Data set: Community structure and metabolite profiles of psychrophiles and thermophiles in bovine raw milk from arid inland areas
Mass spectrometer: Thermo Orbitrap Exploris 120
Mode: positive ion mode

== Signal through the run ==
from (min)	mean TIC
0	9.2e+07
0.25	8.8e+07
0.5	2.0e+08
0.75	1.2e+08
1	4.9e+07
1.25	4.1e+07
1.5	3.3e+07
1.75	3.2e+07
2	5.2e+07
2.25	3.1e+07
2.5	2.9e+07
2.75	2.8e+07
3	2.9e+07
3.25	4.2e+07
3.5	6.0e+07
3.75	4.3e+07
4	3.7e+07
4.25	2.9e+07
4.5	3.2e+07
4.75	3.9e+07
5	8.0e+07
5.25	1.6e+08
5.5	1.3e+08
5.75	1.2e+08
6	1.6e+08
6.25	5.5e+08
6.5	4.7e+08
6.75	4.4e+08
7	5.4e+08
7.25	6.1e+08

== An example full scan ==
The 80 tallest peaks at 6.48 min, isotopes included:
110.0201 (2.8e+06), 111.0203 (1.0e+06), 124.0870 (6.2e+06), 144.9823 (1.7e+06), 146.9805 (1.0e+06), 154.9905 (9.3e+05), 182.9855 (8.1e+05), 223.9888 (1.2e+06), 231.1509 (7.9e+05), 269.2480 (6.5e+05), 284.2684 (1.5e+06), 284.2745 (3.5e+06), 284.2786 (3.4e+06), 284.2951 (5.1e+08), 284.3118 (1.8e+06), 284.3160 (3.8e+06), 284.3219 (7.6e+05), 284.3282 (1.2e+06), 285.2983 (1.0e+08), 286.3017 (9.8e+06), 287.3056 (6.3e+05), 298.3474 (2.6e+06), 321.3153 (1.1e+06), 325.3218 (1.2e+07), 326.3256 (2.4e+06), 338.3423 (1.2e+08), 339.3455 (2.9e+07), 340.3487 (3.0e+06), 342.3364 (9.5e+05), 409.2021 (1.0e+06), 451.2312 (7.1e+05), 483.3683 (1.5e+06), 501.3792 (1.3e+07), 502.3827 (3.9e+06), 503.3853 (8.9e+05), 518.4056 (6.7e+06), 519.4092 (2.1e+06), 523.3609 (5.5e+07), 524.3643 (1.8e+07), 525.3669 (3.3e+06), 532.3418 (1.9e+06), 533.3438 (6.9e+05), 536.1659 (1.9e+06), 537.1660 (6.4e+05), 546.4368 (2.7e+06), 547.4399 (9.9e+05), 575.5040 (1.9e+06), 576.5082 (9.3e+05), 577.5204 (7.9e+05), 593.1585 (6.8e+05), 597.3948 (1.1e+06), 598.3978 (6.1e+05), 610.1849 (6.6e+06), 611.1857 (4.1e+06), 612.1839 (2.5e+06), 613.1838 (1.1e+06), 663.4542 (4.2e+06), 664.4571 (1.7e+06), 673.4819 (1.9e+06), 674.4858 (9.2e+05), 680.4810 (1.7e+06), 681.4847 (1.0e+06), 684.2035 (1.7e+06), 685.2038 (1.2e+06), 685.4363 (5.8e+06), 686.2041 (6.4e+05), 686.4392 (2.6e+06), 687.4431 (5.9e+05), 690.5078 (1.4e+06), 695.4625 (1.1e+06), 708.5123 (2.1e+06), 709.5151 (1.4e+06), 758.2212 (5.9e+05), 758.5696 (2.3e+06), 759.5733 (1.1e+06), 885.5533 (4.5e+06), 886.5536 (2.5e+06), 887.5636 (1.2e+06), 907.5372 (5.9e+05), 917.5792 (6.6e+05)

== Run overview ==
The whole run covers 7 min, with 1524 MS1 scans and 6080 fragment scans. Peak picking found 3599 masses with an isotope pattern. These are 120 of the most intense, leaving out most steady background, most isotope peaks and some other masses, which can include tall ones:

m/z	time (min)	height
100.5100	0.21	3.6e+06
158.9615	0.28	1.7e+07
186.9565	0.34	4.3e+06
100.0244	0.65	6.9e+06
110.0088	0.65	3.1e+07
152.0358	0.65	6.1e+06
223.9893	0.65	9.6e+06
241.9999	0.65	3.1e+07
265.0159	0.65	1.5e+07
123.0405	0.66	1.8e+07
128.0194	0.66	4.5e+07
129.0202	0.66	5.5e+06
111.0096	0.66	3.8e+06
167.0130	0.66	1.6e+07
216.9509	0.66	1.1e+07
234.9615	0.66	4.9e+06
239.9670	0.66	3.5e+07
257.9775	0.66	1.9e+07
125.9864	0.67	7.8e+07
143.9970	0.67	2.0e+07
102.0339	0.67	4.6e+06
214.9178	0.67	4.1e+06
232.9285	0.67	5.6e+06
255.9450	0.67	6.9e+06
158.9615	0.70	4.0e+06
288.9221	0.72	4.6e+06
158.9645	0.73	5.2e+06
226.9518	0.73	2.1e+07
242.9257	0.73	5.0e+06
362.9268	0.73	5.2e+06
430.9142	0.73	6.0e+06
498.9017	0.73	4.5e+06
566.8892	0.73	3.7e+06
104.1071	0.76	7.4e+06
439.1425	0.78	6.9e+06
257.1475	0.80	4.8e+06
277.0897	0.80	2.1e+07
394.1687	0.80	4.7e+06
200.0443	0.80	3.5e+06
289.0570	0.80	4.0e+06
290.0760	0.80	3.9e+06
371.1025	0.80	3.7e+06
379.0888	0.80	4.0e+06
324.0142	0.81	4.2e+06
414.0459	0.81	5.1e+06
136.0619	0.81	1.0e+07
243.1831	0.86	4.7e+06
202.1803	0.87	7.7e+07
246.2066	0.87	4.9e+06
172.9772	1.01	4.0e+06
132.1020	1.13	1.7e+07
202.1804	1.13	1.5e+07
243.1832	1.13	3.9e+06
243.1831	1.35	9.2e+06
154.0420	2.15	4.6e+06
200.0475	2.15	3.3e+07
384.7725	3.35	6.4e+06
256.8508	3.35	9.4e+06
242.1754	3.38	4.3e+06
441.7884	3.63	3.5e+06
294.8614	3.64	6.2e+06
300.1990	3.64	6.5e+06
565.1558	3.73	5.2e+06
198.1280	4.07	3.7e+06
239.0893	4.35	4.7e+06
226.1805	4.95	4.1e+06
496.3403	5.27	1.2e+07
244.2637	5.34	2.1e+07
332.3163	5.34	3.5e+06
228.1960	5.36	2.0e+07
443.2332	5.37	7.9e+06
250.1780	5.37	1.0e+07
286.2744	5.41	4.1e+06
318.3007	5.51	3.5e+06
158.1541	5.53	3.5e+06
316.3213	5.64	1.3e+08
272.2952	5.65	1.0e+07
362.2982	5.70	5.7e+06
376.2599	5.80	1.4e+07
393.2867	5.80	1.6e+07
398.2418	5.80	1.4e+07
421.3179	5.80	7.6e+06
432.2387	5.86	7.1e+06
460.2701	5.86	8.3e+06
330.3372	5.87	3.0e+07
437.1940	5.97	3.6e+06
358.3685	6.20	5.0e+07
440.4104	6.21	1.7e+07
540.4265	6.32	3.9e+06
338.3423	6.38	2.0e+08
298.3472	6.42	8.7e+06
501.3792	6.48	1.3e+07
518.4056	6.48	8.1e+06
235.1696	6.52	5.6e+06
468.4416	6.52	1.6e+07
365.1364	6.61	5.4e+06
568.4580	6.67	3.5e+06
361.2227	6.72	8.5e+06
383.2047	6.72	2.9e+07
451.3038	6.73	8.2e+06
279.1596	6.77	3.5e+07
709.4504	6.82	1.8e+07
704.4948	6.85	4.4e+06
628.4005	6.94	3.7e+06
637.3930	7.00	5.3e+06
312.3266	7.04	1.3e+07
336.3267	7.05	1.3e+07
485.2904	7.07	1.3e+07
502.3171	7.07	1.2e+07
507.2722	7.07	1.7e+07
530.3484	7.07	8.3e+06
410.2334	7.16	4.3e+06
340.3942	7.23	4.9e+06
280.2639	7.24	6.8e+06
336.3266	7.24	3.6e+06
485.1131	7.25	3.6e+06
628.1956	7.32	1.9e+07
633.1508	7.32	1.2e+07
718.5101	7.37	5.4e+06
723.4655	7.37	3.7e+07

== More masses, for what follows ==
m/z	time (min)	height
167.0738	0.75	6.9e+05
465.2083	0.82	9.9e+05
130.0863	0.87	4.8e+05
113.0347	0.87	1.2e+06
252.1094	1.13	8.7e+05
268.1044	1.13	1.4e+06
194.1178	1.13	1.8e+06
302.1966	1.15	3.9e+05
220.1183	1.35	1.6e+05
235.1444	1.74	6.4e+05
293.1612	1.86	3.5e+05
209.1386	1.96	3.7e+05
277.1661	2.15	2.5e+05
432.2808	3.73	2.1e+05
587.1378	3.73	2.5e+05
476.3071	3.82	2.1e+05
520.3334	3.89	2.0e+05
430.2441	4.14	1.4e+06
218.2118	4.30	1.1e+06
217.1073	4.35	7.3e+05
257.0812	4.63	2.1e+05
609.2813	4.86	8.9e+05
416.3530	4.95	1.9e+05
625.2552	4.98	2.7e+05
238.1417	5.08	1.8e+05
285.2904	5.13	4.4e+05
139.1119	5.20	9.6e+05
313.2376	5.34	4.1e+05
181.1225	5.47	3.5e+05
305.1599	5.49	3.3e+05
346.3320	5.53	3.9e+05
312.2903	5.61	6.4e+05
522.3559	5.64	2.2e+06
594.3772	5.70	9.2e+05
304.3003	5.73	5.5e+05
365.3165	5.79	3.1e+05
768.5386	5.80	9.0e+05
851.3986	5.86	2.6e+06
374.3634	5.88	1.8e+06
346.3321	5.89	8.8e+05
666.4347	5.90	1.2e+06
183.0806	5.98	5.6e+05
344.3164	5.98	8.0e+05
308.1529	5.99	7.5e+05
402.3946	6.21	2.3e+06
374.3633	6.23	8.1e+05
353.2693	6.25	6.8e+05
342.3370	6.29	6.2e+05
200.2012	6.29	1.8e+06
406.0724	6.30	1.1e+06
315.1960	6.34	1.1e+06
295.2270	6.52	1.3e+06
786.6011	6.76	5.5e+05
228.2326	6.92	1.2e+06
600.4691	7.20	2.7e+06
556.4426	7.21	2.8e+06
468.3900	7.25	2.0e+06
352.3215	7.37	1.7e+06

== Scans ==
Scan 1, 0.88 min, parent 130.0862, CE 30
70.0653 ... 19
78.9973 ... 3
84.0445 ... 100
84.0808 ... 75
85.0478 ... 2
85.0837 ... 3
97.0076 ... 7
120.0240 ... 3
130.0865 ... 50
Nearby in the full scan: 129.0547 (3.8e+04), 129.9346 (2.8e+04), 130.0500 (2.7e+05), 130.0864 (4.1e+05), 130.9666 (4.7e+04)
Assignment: [M+H]+ of C6H11NO2; best candidate, uncertain: Pipecolic acid, O=C(O)C1CCCCN1. Class: Carboxylic acids and derivatives.
Candidates for C6H11NO2 [M+H]+, with the chance of each: Pipecolic acid, O=C(O)C1CCCCN1 0.69; not listed 0.31
Peaks: 70.0653 C4H8N+ loss of C2H4O2; 84.0445 C4H6NO+ loss of C2H6O; 84.0808 C5H10N+ loss of CH2O2; 130.0865 precursor

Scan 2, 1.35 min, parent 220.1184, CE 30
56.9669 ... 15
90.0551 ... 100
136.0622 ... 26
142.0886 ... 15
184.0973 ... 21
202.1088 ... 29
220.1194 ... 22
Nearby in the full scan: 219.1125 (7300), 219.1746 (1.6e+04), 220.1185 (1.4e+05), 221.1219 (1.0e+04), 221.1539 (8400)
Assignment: [M+H]+ of C9H17NO5, probably pantothenic acid, CC(C)(CO)C(O)C(=O)NCCC(=O)O. This scan alone may not settle the call.
Candidates for C9H17NO5 [M+H]+, with the chance of each: pantothenic acid, CC(C)(CO)C(O)C(=O)NCCC(=O)O 0.81; not listed 0.19
Peaks: 90.0551 C3H8NO2+; 184.0973 C9H14NO3+ loss of 2 H2O; 220.1194 precursor

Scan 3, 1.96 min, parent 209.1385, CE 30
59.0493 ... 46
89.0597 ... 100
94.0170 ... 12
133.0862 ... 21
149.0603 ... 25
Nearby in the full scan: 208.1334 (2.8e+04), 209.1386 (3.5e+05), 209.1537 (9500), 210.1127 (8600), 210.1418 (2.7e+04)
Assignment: [M+H]+ of C9H20O5; best candidate, uncertain: COCCOCCOCCOCCO. Class: Organooxygen compounds.
Candidates for C9H20O5 [M+H]+, with the chance of each: COCCOCCOCCOCCO 0.56; 3-[2-[2-(2-hydroxyethoxy)ethoxy]ethoxy]propan-1-ol, OCCCOCCOCCOCCO (in silico) 0.06; not listed 0.38
Peaks: 59.0493 C3H7O+; 89.0597 C4H9O2+; 133.0862 C6H13O3+ loss of C3H8O2

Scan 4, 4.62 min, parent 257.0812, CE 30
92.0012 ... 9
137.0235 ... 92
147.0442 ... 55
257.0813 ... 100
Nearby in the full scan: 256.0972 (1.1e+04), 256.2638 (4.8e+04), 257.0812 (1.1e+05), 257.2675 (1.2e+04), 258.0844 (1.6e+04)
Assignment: [M+H]+ of C15H12O4; a weak lead is isoliquiritigenin, O=C(C=Cc1ccc(O)cc1)c1ccc(O)cc1O or something close to it.
Candidates for C15H12O4 [M+H]+, with the chance of each: isoliquiritigenin, O=C(C=Cc1ccc(O)cc1)c1ccc(O)cc1O 0.36; Liquiritigenin, O=C1CC(c2ccc(O)cc2)Oc2cc(O)ccc21 0.07; not listed 0.57
Peaks: 137.0235 C7H5O3+; 147.0442 C9H7O2+; 257.0813 precursor

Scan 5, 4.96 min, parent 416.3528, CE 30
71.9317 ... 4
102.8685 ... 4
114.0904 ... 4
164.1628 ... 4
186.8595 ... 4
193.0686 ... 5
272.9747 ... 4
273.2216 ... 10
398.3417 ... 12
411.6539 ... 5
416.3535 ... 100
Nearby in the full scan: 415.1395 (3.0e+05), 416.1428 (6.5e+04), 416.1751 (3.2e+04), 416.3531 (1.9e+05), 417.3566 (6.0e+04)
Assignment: [M+H]+ of C27H45NO2; best candidate, uncertain: Tomatidine, CC1CCC2(NC1)OC1CC3C4CCC5CC(O)CCC5(C)C4CCC3(C)C1C2C.

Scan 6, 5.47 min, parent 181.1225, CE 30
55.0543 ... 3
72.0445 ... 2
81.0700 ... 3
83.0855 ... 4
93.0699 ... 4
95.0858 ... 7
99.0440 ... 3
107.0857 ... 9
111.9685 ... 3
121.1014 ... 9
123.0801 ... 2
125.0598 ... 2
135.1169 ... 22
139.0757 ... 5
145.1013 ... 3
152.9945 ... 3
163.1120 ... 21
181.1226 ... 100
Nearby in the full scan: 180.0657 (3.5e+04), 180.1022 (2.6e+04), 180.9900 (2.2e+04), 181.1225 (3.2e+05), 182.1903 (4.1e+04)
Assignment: Formula C11H16O2, ion [M+H]+. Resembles Dihydroactinidiolide (CC1(C)CCCC2(C)OC(=O)C=C12) but not peak for peak; possibly an isomer. Compound class: Organoheterocyclic compounds > Benzofurans.
Peaks: 55.0543 C4H7+; 81.0700 C6H9+; 83.0855 C6H11+ loss of C5H6O2; 93.0699 C7H9+ loss of C4H8O2; 95.0858 C7H11+ loss of C4H6O2; 107.0857 C8H11+ loss of C3H6O2; 121.1014 C9H13+ loss of C2H4O2; 123.0801 C8H11O+ loss of C3H6O; 125.0598 C7H9O2+ loss of C4H8; 135.1169 C10H15+ loss of CH2O2; 139.0757 C8H11O2+ loss of C3H6; 145.1013 C11H13+ loss of 2 H2O; 163.1120 C11H15O+ loss of H2O; 181.1226 precursor

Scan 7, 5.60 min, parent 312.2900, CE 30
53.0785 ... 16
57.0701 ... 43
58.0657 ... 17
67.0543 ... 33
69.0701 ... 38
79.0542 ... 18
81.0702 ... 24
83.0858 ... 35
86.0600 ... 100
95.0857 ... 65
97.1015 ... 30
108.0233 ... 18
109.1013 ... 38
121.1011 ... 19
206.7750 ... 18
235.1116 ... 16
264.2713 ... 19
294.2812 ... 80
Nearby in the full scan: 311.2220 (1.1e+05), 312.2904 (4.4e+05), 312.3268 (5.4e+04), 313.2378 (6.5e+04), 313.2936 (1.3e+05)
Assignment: Tentatively the lipid SPB 19:2;O2 (C19H37NO2, [M+H]+).
Peaks: 57.0701 C4H9+; 58.0657 C3H8N+; 67.0543 C5H7+; 69.0701 C5H9+; 79.0542 C6H7+; 81.0702 C6H9+; 83.0858 C6H11+; 86.0600 C4H8NO+; 95.0857 C7H11+; 97.1015 C7H13+; 109.1013 C8H13+; 121.1011 C9H13+

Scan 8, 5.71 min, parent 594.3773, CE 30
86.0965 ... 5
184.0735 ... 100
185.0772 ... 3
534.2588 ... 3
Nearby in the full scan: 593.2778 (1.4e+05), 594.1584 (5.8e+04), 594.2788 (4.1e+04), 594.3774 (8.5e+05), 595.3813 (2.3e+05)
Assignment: Tentatively the lipid PC 21:1;O (C29H56NO9P, [M+H]+).
Peaks: 86.0965 C5H12N+; 184.0735 C5H15NO4P+

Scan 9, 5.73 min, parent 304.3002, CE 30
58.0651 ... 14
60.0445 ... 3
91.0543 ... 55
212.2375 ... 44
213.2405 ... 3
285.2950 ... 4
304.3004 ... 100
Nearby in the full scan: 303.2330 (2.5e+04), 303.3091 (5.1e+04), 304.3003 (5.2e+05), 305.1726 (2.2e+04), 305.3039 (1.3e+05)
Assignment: Benzododecinium, CCCCCCCCCCCC[N+](C)(C)Cc1ccccc1 or a close isomer (C21H38N, [M]+). Class: Benzene and substituted derivatives.
Peaks: 58.0651 C3H8N+; 91.0543 C7H7+; 212.2375 C14H30N+ loss of C7H8; 304.3004 precursor

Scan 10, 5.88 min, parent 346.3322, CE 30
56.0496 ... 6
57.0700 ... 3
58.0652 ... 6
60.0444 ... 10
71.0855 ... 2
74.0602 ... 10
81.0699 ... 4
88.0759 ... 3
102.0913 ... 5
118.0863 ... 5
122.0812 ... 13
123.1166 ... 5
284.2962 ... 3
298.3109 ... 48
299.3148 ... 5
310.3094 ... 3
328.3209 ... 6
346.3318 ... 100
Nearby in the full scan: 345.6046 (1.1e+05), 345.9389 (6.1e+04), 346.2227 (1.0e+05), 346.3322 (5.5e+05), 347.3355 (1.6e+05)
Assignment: [M+H]+ of C20H43NO3; a weak lead is N,N-bis(2-hydroxyethyl)hexadecan-1-amine oxide, CCCCCCCCCCCCCCCC[N+]([O-])(CCO)CCO or something close to it. Class: Organonitrogen compounds.
Peaks: 56.0496 C3H6N+; 57.0700 C4H9+; 58.0652 C3H8N+; 60.0444 C2H6NO+; 71.0855 C5H11+; 74.0602 C3H8NO+; 81.0699 C6H9+; 88.0759 C4H10NO+; 102.0913 C5H12NO+; 118.0863 C5H12NO2+; 122.0812 C4H12NO3+; 123.1166 C9H15+; 298.3109 C19H40NO+ loss of CH4O2; 328.3209 C20H42NO2+ loss of H2O; 346.3318 precursor

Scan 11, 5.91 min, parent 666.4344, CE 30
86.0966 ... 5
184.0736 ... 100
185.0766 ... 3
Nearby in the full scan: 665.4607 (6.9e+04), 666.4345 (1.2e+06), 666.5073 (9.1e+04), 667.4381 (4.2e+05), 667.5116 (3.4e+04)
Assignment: Likely the lipid PC 25:1;O2 (C33H64NO10P, [M+H]+).
Peaks: 86.0966 C5H12N+; 184.0736 C5H15NO4P+

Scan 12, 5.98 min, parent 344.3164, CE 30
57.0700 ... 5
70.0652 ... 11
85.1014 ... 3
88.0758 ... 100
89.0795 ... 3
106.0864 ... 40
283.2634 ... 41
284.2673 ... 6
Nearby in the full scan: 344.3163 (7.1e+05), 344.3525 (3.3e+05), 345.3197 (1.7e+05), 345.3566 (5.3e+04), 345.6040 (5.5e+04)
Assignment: [M+H]+ of C20H41NO3; a weak lead is N,N-bis(2-hydroxyethyl)hexadecanamide, CCCCCCCCCCCCCCCC(=O)N(CCO)CCO or something close to it. Class: Fatty Acyls.
Peaks: 57.0700 C4H9+; 70.0652 C4H8N+; 88.0758 C4H10NO+; 106.0864 C4H12NO2+; 283.2634 C18H35O2+ loss of C2H7NO

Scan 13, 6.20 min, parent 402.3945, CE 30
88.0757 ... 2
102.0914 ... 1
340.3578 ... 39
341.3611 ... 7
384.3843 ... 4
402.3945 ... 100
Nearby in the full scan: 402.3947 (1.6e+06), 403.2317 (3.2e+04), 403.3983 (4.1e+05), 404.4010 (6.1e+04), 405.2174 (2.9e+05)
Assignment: [M+H]+ of C24H51NO3; a weak lead is 2-[2-(2-hydroxyethoxy)ethyl-octadecylamino]ethanol, CCCCCCCCCCCCCCCCCCN(CCO)CCOCCO or something close to it. Class: Organonitrogen compounds.
Peaks: 88.0757 C4H10NO+; 340.3578 C22H46NO+ loss of C2H6O2; 384.3843 C24H50NO2+ loss of H2O; 402.3945 precursor

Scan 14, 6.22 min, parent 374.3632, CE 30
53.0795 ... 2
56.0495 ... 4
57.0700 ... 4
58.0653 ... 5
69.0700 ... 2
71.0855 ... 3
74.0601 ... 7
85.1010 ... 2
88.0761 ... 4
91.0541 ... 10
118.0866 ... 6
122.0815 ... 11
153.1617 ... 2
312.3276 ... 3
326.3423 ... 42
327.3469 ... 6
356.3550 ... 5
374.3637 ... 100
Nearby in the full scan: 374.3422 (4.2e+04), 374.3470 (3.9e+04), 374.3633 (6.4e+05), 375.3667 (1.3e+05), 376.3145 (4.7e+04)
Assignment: [M+H]+ of C22H47NO3; a weak lead is N,N-bis(2-hydroxyethyl)octadecan-1-amine oxide, CCCCCCCCCCCCCCCCCC[N+]([O-])(CCO)CCO or something close to it. Class: Organonitrogen compounds.
Peaks: 56.0495 C3H6N+; 57.0700 C4H9+; 58.0653 C3H8N+; 69.0700 C5H9+; 71.0855 C5H11+; 74.0601 C3H8NO+; 85.1010 C6H13+; 88.0761 C4H10NO+; 91.0541 C7H7+; 118.0866 C5H12NO2+; 122.0815 C4H12NO3+; 326.3423 C21H44NO+ loss of CH4O2; 374.3637 precursor

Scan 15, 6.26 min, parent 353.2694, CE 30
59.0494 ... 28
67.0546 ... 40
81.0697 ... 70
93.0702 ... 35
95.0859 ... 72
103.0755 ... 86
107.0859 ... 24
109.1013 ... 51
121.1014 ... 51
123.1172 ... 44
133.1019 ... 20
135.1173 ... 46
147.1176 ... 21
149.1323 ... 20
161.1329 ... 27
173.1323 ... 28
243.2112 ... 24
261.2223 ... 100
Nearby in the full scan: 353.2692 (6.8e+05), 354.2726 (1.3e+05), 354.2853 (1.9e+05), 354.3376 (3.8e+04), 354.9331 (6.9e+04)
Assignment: C21H36O4, [M+H]+: MG 18:3 or an isomer (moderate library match). The chain is known only by its carbons and double bonds. Belongs to monoacylglycerol.
Peaks: 59.0494 C3H7O+; 67.0546 C5H7+; 81.0697 C6H9+; 93.0702 C7H9+; 95.0859 C7H11+; 103.0755 C5H11O2+; 107.0859 C8H11+; 109.1013 C8H13+; 121.1014 C9H13+; 123.1172 C9H15+; 133.1019 C10H13+; 135.1173 C10H15+; 149.1323 C11H17+; 173.1323 C13H17+; 261.2223 C18H29O+ loss of C3H8O3

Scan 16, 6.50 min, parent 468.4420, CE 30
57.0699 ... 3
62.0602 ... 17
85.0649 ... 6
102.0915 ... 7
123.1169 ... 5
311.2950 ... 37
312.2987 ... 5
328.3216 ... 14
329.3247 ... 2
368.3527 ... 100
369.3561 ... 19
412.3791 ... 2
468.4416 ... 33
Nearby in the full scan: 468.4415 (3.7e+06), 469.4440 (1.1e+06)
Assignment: [M+H]+ of C29H57NO3; probably CCCCCCCCCCCCCCCCCC(=O)OCCN1C(C)(C)CC(O)CC1(C)C or a near isomer. Class: Fatty Acyls.
Peaks: 62.0602 C2H8NO+; 85.0649 C5H9O+; 102.0915 C5H12NO+; 123.1169 C9H15+; 311.2950 C20H39O2+; 328.3216 C20H42NO2+; 368.3527 C23H46NO2+; 468.4416 precursor

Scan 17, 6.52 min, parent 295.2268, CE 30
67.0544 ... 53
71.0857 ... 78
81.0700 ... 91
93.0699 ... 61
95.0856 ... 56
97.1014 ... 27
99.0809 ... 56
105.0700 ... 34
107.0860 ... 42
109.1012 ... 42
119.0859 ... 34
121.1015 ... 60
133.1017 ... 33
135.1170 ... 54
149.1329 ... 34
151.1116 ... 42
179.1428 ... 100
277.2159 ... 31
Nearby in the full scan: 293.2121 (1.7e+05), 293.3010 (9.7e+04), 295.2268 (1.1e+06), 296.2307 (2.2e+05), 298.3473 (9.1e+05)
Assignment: Tentative: FA 18:3;O (C18H30O3, [M+H]+). Compound class: fatty acid.
Peaks: 67.0544 C5H7+; 71.0857 C5H11+; 81.0700 C6H9+; 93.0699 C7H9+; 95.0856 C7H11+; 97.1014 C7H13+; 99.0809 C6H11O+; 105.0700 C8H9+; 107.0860 C8H11+; 109.1012 C8H13+; 119.0859 C9H11+; 121.1015 C9H13+; 133.1017 C10H13+; 135.1170 C10H15+; 149.1329 C11H17+; 151.1116 C10H15O+; 179.1428 C12H19O+; 277.2159 C18H29O2+ loss of H2O

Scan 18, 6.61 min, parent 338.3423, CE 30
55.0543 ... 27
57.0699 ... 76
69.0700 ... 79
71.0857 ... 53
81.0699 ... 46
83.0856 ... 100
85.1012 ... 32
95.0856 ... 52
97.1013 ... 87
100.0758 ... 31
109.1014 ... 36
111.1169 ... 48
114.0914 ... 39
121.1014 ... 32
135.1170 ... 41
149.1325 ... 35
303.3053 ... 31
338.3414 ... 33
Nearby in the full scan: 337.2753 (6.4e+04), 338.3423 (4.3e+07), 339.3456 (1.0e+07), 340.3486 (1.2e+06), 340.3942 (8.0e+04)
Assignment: Lipid FA 22:1 amide (C22H43NO, [M+H]+), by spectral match. Class: fatty acid amide.
Peaks: 55.0543 C4H7+; 57.0699 C4H9+; 69.0700 C5H9+; 71.0857 C5H11+; 81.0699 C6H9+; 83.0856 C6H11+; 85.1012 C6H13+; 95.0856 C7H11+; 97.1013 C7H13+; 100.0758 C5H10NO+; 109.1014 C8H13+; 111.1169 C8H15+; 114.0914 C6H12NO+; 121.1014 C9H13+; 135.1170 C10H15+; 149.1325 C11H17+; 303.3053 C22H39+ loss of H2O + NH3; 338.3414 precursor

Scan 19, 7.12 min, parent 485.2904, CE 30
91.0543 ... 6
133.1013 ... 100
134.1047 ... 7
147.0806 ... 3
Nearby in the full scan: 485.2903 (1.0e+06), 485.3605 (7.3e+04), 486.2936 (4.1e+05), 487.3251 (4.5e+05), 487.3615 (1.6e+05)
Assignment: [M+H]+ of C29H40O6; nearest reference CCCc1ccc(C2OC(C(O)CO)C3OC(c4ccc(CCC)cc4)OC(CCC)C3O2)cc1, or a close isomer. Belongs to Benzenoids / Benzene and substituted derivatives.
Peaks: 91.0543 C7H7+; 133.1013 C10H13+; 147.0806 C10H11O+

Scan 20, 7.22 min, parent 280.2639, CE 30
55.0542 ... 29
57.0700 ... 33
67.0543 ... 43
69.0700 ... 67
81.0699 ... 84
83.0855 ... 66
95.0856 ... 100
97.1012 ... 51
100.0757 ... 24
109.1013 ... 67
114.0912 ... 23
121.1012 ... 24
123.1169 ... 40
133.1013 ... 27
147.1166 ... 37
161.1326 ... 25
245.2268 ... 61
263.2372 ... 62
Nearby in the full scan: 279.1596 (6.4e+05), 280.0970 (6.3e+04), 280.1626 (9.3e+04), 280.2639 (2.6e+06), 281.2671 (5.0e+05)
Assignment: Tentatively the lipid FA 18:2 amide (C18H33NO, [M+H]+).
Peaks: 55.0542 C4H7+; 57.0700 C4H9+; 67.0543 C5H7+; 69.0700 C5H9+; 81.0699 C6H9+; 83.0855 C6H11+; 95.0856 C7H11+; 97.1012 C7H13+; 100.0757 C5H10NO+; 109.1013 C8H13+; 114.0912 C6H12NO+; 121.1012 C9H13+; 123.1169 C9H15+; 133.1013 C10H13+; 147.1166 C11H15+; 245.2268 C18H29+ loss of H2O + NH3; 263.2372 C18H31O+ loss of NH3

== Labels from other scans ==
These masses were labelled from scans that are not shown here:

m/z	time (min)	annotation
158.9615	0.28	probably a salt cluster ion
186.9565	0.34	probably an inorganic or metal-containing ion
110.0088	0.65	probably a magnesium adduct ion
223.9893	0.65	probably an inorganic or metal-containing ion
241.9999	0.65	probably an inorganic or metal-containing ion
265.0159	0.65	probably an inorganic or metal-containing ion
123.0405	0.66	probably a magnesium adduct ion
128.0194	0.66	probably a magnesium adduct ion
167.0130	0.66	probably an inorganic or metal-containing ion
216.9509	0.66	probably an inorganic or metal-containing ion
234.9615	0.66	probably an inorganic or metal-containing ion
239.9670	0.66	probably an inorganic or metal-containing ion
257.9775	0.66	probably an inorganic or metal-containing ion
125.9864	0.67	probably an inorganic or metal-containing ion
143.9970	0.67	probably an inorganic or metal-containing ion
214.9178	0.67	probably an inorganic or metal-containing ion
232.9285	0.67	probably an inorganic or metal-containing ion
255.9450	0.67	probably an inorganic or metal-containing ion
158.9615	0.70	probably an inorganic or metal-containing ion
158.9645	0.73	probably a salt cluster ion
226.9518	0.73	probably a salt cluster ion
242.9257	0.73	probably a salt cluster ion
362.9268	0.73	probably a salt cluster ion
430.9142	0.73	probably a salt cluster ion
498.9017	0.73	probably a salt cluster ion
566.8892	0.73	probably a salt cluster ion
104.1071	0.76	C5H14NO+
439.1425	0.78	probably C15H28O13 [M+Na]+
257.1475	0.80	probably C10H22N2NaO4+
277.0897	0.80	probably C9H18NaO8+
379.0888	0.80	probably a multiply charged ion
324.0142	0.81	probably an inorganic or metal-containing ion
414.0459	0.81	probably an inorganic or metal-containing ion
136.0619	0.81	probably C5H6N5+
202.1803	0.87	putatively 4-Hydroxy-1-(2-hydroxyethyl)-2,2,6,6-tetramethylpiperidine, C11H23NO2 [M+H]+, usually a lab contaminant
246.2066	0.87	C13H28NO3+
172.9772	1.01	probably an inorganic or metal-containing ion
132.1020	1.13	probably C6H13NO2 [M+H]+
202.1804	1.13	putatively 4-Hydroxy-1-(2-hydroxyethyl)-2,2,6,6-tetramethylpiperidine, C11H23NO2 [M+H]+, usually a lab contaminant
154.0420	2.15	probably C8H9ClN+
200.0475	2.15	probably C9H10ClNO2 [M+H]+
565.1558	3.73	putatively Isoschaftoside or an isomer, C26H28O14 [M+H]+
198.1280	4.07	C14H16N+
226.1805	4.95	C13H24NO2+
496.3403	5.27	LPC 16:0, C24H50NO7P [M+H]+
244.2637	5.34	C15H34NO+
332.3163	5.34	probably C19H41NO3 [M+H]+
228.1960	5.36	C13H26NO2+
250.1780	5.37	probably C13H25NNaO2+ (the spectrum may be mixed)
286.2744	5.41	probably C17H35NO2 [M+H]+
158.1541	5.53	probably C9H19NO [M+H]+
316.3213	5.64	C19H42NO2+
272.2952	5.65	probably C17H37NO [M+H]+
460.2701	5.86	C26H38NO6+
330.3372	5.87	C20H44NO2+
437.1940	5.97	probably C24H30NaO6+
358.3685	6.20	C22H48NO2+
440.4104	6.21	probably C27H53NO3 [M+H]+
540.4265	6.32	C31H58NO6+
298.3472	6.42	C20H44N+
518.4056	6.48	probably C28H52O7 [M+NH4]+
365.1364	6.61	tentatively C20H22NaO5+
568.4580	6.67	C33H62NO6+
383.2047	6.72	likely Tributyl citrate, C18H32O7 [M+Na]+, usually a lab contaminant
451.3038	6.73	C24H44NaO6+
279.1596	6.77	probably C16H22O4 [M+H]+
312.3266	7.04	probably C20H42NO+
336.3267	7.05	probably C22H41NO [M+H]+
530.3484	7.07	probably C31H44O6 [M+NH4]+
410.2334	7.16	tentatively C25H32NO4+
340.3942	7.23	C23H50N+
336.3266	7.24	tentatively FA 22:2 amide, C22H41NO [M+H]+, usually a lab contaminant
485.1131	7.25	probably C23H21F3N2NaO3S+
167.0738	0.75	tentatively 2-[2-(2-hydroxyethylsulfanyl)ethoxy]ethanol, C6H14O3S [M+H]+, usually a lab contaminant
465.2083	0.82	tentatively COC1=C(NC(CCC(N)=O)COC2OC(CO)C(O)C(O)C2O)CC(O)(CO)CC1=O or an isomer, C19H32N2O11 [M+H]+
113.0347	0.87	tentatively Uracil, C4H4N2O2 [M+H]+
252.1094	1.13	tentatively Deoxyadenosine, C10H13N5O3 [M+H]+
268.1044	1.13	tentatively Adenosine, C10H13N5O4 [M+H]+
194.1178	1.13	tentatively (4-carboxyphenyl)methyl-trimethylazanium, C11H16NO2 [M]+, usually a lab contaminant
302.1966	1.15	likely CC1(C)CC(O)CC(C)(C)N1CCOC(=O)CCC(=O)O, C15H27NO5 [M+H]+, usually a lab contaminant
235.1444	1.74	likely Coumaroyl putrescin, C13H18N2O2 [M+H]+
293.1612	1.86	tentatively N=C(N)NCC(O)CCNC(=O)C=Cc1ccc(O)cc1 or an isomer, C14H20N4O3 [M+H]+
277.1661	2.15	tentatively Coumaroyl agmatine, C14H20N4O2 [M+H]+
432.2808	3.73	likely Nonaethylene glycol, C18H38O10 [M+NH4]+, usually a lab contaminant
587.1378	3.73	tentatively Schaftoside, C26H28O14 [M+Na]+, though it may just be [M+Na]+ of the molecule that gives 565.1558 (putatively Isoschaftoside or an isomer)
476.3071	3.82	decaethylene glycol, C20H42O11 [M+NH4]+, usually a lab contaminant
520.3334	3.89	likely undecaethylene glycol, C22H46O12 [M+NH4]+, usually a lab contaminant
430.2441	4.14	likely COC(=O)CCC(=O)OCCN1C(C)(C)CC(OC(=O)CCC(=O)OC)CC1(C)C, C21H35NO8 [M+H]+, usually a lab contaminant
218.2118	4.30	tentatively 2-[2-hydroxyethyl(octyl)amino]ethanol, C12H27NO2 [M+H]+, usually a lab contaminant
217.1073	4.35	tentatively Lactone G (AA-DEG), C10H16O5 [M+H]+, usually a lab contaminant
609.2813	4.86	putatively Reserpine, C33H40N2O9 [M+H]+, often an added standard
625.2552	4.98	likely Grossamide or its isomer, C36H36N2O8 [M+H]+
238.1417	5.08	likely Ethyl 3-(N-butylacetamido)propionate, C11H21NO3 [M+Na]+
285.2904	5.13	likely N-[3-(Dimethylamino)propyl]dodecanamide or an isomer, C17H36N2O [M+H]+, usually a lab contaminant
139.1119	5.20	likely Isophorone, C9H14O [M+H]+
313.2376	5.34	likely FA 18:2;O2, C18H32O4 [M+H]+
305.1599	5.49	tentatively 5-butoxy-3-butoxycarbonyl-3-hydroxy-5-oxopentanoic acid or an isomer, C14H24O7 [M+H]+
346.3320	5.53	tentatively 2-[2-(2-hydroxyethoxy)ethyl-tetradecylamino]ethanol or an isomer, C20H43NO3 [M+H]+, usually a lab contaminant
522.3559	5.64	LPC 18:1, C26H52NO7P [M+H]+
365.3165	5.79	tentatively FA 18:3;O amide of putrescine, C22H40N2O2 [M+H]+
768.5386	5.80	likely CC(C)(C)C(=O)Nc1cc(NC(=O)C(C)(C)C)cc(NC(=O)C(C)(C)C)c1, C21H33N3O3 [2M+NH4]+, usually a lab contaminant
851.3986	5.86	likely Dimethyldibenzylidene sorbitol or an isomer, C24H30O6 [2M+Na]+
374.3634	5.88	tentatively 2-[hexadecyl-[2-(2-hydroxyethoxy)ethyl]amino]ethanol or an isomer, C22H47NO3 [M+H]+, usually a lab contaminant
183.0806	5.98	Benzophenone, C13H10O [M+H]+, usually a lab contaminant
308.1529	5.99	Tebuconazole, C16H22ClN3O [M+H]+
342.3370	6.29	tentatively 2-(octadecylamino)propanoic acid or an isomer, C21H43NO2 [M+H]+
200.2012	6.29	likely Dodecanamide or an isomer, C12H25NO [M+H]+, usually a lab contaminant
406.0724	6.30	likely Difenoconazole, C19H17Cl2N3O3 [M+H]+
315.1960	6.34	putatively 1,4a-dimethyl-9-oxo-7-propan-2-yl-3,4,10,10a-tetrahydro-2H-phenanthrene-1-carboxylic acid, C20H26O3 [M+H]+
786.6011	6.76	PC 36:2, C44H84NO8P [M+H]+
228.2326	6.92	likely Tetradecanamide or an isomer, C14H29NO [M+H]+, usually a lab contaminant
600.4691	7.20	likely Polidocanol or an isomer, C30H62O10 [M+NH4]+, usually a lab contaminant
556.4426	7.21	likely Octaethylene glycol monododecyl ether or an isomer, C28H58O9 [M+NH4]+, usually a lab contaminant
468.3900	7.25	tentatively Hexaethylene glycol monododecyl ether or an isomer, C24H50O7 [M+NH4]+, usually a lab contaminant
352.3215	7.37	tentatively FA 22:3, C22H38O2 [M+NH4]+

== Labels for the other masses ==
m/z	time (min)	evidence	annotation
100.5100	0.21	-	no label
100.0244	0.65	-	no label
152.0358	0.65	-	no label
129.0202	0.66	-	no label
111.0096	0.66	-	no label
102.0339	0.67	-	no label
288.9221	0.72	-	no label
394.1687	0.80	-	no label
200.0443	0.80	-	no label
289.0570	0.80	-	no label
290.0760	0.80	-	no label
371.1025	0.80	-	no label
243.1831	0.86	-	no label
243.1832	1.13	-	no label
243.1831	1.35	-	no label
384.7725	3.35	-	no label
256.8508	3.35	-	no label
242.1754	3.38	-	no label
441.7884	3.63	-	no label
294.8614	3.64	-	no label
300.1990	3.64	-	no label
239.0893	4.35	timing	probably [M+Na]+ of the molecule that gives 217.1073 (tentatively Lactone G (AA-DEG)), usually a lab contaminant
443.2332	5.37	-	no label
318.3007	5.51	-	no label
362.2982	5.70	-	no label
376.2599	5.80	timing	probably [M+H]+ of the molecule that gives 768.5386 (C21H33N3O3), usually a lab contaminant
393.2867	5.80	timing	probably [M+NH4]+ of the molecule that gives 768.5386 (C21H33N3O3), usually a lab contaminant
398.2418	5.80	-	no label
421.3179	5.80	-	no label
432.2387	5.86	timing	probably [M+NH4]+ of the molecule that gives 851.3986 (likely Dimethyldibenzylidene sorbitol or an isomer)
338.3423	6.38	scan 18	putatively FA 22:1 amide, C22H43NO [M+H]+, usually a lab contaminant
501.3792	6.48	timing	probably [M+H]+ of the molecule that gives 518.4056 (C28H52O7)
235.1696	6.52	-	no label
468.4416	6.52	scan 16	likely CCCCCCCCCCCCCCCCCC(=O)OCCN1C(C)(C)CC(O)CC1(C)C or an isomer, C29H57NO3 [M+H]+, usually a lab contaminant
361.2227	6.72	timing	probably [M+H]+ of the molecule that gives 383.2047 (likely Tributyl citrate), usually a lab contaminant
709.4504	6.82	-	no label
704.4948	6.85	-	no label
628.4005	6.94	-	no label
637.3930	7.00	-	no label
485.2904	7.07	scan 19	tentatively CCCc1ccc(C2OC(C(O)CO)C3OC(c4ccc(CCC)cc4)OC(CCC)C3O2)cc1 or an isomer, C29H40O6 [M+H]+
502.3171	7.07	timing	probably [M+NH4]+ of the molecule that gives 485.2904 (C29H40O6)
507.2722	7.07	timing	probably [M+Na]+ of the molecule that gives 485.2904 (C29H40O6)
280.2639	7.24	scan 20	tentatively FA 18:2 amide, C18H33NO [M+H]+
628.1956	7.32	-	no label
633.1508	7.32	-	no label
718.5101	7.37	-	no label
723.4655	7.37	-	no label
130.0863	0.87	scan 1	tentatively Pipecolic acid, C6H11NO2 [M+H]+
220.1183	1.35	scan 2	likely pantothenic acid, C9H17NO5 [M+H]+
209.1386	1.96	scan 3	tentatively COCCOCCOCCOCCO, C9H20O5 [M+H]+, usually a lab contaminant
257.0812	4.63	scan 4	tentatively isoliquiritigenin or an isomer, C15H12O4 [M+H]+
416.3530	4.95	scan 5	tentatively Tomatidine, C27H45NO2 [M+H]+
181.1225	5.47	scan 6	tentatively Dihydroactinidiolide or an isomer, C11H16O2 [M+H]+
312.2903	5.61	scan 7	tentatively SPB 19:2;O2, C19H37NO2 [M+H]+
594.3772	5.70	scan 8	tentatively PC 21:1;O, C29H56NO9P [M+H]+
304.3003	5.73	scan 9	Benzododecinium or an isomer, C21H38N [M]+, usually a lab contaminant
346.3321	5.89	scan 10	tentatively N,N-bis(2-hydroxyethyl)hexadecan-1-amine oxide or an isomer, C20H43NO3 [M+H]+, usually a lab contaminant
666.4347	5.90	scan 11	likely PC 25:1;O2, C33H64NO10P [M+H]+
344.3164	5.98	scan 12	tentatively N,N-bis(2-hydroxyethyl)hexadecanamide or an isomer, C20H41NO3 [M+H]+, usually a lab contaminant
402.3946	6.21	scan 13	tentatively 2-[2-(2-hydroxyethoxy)ethyl-octadecylamino]ethanol or an isomer, C24H51NO3 [M+H]+, usually a lab contaminant
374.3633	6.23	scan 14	tentatively N,N-bis(2-hydroxyethyl)octadecan-1-amine oxide or an isomer, C22H47NO3 [M+H]+, usually a lab contaminant
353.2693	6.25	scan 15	tentatively MG 18:3 or an isomer, C21H36O4 [M+H]+
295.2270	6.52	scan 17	tentatively FA 18:3;O or an isomer, C18H30O3 [M+H]+

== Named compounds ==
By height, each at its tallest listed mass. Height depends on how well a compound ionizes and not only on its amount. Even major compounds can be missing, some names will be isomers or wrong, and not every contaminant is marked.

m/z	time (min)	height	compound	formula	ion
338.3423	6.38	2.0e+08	putatively FA 22:1 amide, usually a lab contaminant	C22H43NO	[M+H]+
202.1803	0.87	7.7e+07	putatively 4-Hydroxy-1-(2-hydroxyethyl)-2,2,6,6-tetramethylpiperidine, usually a lab contaminant	C11H23NO2	[M+H]+
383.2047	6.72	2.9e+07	likely Tributyl citrate, usually a lab contaminant	C18H32O7	[M+Na]+
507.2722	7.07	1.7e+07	tentatively CCCc1ccc(C2OC(C(O)CO)C3OC(c4ccc(CCC)cc4)OC(CCC)C3O2)cc1 or an isomer	C29H40O6	probably [M+Na]+
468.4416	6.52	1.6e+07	likely CCCCCCCCCCCCCCCCCC(=O)OCCN1C(C)(C)CC(O)CC1(C)C or an isomer, usually a lab contaminant	C29H57NO3	[M+H]+
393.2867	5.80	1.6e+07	likely CC(C)(C)C(=O)Nc1cc(NC(=O)C(C)(C)C)cc(NC(=O)C(C)(C)C)c1, usually a lab contaminant	C21H33N3O3	probably [M+NH4]+
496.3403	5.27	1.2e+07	LPC 16:0	C24H50NO7P	[M+H]+
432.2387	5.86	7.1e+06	likely Dimethyldibenzylidene sorbitol or an isomer	C24H30O6	probably [M+NH4]+
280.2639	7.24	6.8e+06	tentatively FA 18:2 amide	C18H33NO	[M+H]+
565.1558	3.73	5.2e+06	putatively Isoschaftoside or an isomer	C26H28O14	[M+H]+
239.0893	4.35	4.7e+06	tentatively Lactone G (AA-DEG), usually a lab contaminant	C10H16O5	probably [M+Na]+
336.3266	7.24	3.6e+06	tentatively FA 22:2 amide, usually a lab contaminant	C22H41NO	[M+H]+
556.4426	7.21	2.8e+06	likely Octaethylene glycol monododecyl ether or an isomer, usually a lab contaminant	C28H58O9	[M+NH4]+
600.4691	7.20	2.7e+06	likely Polidocanol or an isomer, usually a lab contaminant	C30H62O10	[M+NH4]+
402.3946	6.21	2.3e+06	tentatively 2-[2-(2-hydroxyethoxy)ethyl-octadecylamino]ethanol or an isomer, usually a lab contaminant	C24H51NO3	[M+H]+
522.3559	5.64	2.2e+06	LPC 18:1	C26H52NO7P	[M+H]+
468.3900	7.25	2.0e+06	tentatively Hexaethylene glycol monododecyl ether or an isomer, usually a lab contaminant	C24H50O7	[M+NH4]+
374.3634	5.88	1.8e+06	tentatively 2-[hexadecyl-[2-(2-hydroxyethoxy)ethyl]amino]ethanol or an isomer, usually a lab contaminant	C22H47NO3	[M+H]+
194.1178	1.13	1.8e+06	tentatively (4-carboxyphenyl)methyl-trimethylazanium, usually a lab contaminant	C11H16NO2	[M]+
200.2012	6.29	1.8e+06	likely Dodecanamide or an isomer, usually a lab contaminant	C12H25NO	[M+H]+
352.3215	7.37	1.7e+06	tentatively FA 22:3	C22H38O2	[M+NH4]+
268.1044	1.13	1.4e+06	tentatively Adenosine	C10H13N5O4	[M+H]+
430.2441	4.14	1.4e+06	likely COC(=O)CCC(=O)OCCN1C(C)(C)CC(OC(=O)CCC(=O)OC)CC1(C)C, usually a lab contaminant	C21H35NO8	[M+H]+
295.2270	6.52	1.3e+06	tentatively FA 18:3;O or an isomer	C18H30O3	[M+H]+
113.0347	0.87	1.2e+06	tentatively Uracil	C4H4N2O2	[M+H]+
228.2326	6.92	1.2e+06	likely Tetradecanamide or an isomer, usually a lab contaminant	C14H29NO	[M+H]+
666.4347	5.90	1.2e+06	likely PC 25:1;O2	C33H64NO10P	[M+H]+
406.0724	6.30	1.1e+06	likely Difenoconazole	C19H17Cl2N3O3	[M+H]+
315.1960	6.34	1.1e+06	putatively 1,4a-dimethyl-9-oxo-7-propan-2-yl-3,4,10,10a-tetrahydro-2H-phenanthrene-1-carboxylic acid	C20H26O3	[M+H]+
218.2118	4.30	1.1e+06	tentatively 2-[2-hydroxyethyl(octyl)amino]ethanol, usually a lab contaminant	C12H27NO2	[M+H]+
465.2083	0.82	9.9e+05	tentatively COC1=C(NC(CCC(N)=O)COC2OC(CO)C(O)C(O)C2O)CC(O)(CO)CC1=O or an isomer	C19H32N2O11	[M+H]+
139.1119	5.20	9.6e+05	likely Isophorone	C9H14O	[M+H]+
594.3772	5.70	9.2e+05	tentatively PC 21:1;O	C29H56NO9P	[M+H]+
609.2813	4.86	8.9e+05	putatively Reserpine, often an added standard	C33H40N2O9	[M+H]+
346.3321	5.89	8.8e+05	tentatively N,N-bis(2-hydroxyethyl)hexadecan-1-amine oxide or an isomer, usually a lab contaminant	C20H43NO3	[M+H]+
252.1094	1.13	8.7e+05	tentatively Deoxyadenosine	C10H13N5O3	[M+H]+
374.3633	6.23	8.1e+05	tentatively N,N-bis(2-hydroxyethyl)octadecan-1-amine oxide or an isomer, usually a lab contaminant	C22H47NO3	[M+H]+
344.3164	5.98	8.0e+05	tentatively N,N-bis(2-hydroxyethyl)hexadecanamide or an isomer, usually a lab contaminant	C20H41NO3	[M+H]+
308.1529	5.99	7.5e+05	Tebuconazole	C16H22ClN3O	[M+H]+
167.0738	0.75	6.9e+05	tentatively 2-[2-(2-hydroxyethylsulfanyl)ethoxy]ethanol, usually a lab contaminant	C6H14O3S	[M+H]+
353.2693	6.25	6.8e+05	tentatively MG 18:3 or an isomer	C21H36O4	[M+H]+
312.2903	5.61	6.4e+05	tentatively SPB 19:2;O2	C19H37NO2	[M+H]+
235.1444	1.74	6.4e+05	likely Coumaroyl putrescin	C13H18N2O2	[M+H]+
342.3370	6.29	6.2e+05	tentatively 2-(octadecylamino)propanoic acid or an isomer	C21H43NO2	[M+H]+
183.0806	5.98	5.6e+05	Benzophenone, usually a lab contaminant	C13H10O	[M+H]+
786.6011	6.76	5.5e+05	PC 36:2	C44H84NO8P	[M+H]+
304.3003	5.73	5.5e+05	Benzododecinium or an isomer, usually a lab contaminant	C21H38N	[M]+
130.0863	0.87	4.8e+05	tentatively Pipecolic acid	C6H11NO2	[M+H]+
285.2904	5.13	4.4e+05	likely N-[3-(Dimethylamino)propyl]dodecanamide or an isomer, usually a lab contaminant	C17H36N2O	[M+H]+
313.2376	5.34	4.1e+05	likely FA 18:2;O2	C18H32O4	[M+H]+
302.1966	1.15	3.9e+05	likely CC1(C)CC(O)CC(C)(C)N1CCOC(=O)CCC(=O)O, usually a lab contaminant	C15H27NO5	[M+H]+
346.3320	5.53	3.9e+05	tentatively 2-[2-(2-hydroxyethoxy)ethyl-tetradecylamino]ethanol or an isomer, usually a lab contaminant	C20H43NO3	[M+H]+
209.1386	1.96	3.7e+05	tentatively COCCOCCOCCOCCO, usually a lab contaminant	C9H20O5	[M+H]+
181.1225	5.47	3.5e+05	tentatively Dihydroactinidiolide or an isomer	C11H16O2	[M+H]+
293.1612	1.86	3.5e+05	tentatively N=C(N)NCC(O)CCNC(=O)C=Cc1ccc(O)cc1 or an isomer	C14H20N4O3	[M+H]+
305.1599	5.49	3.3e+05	tentatively 5-butoxy-3-butoxycarbonyl-3-hydroxy-5-oxopentanoic acid or an isomer	C14H24O7	[M+H]+
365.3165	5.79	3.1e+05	tentatively FA 18:3;O amide of putrescine	C22H40N2O2	[M+H]+
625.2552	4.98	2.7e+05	likely Grossamide or its isomer	C36H36N2O8	[M+H]+
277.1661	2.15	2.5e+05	tentatively Coumaroyl agmatine	C14H20N4O2	[M+H]+
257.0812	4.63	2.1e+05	tentatively isoliquiritigenin or an isomer	C15H12O4	[M+H]+
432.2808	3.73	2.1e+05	likely Nonaethylene glycol, usually a lab contaminant	C18H38O10	[M+NH4]+
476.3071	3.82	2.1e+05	decaethylene glycol, usually a lab contaminant	C20H42O11	[M+NH4]+
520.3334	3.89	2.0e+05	likely undecaethylene glycol, usually a lab contaminant	C22H46O12	[M+NH4]+
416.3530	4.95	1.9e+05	tentatively Tomatidine	C27H45NO2	[M+H]+
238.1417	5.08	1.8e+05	likely Ethyl 3-(N-butylacetamido)propionate	C11H21NO3	[M+Na]+
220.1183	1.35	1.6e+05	likely pantothenic acid	C9H17NO5	[M+H]+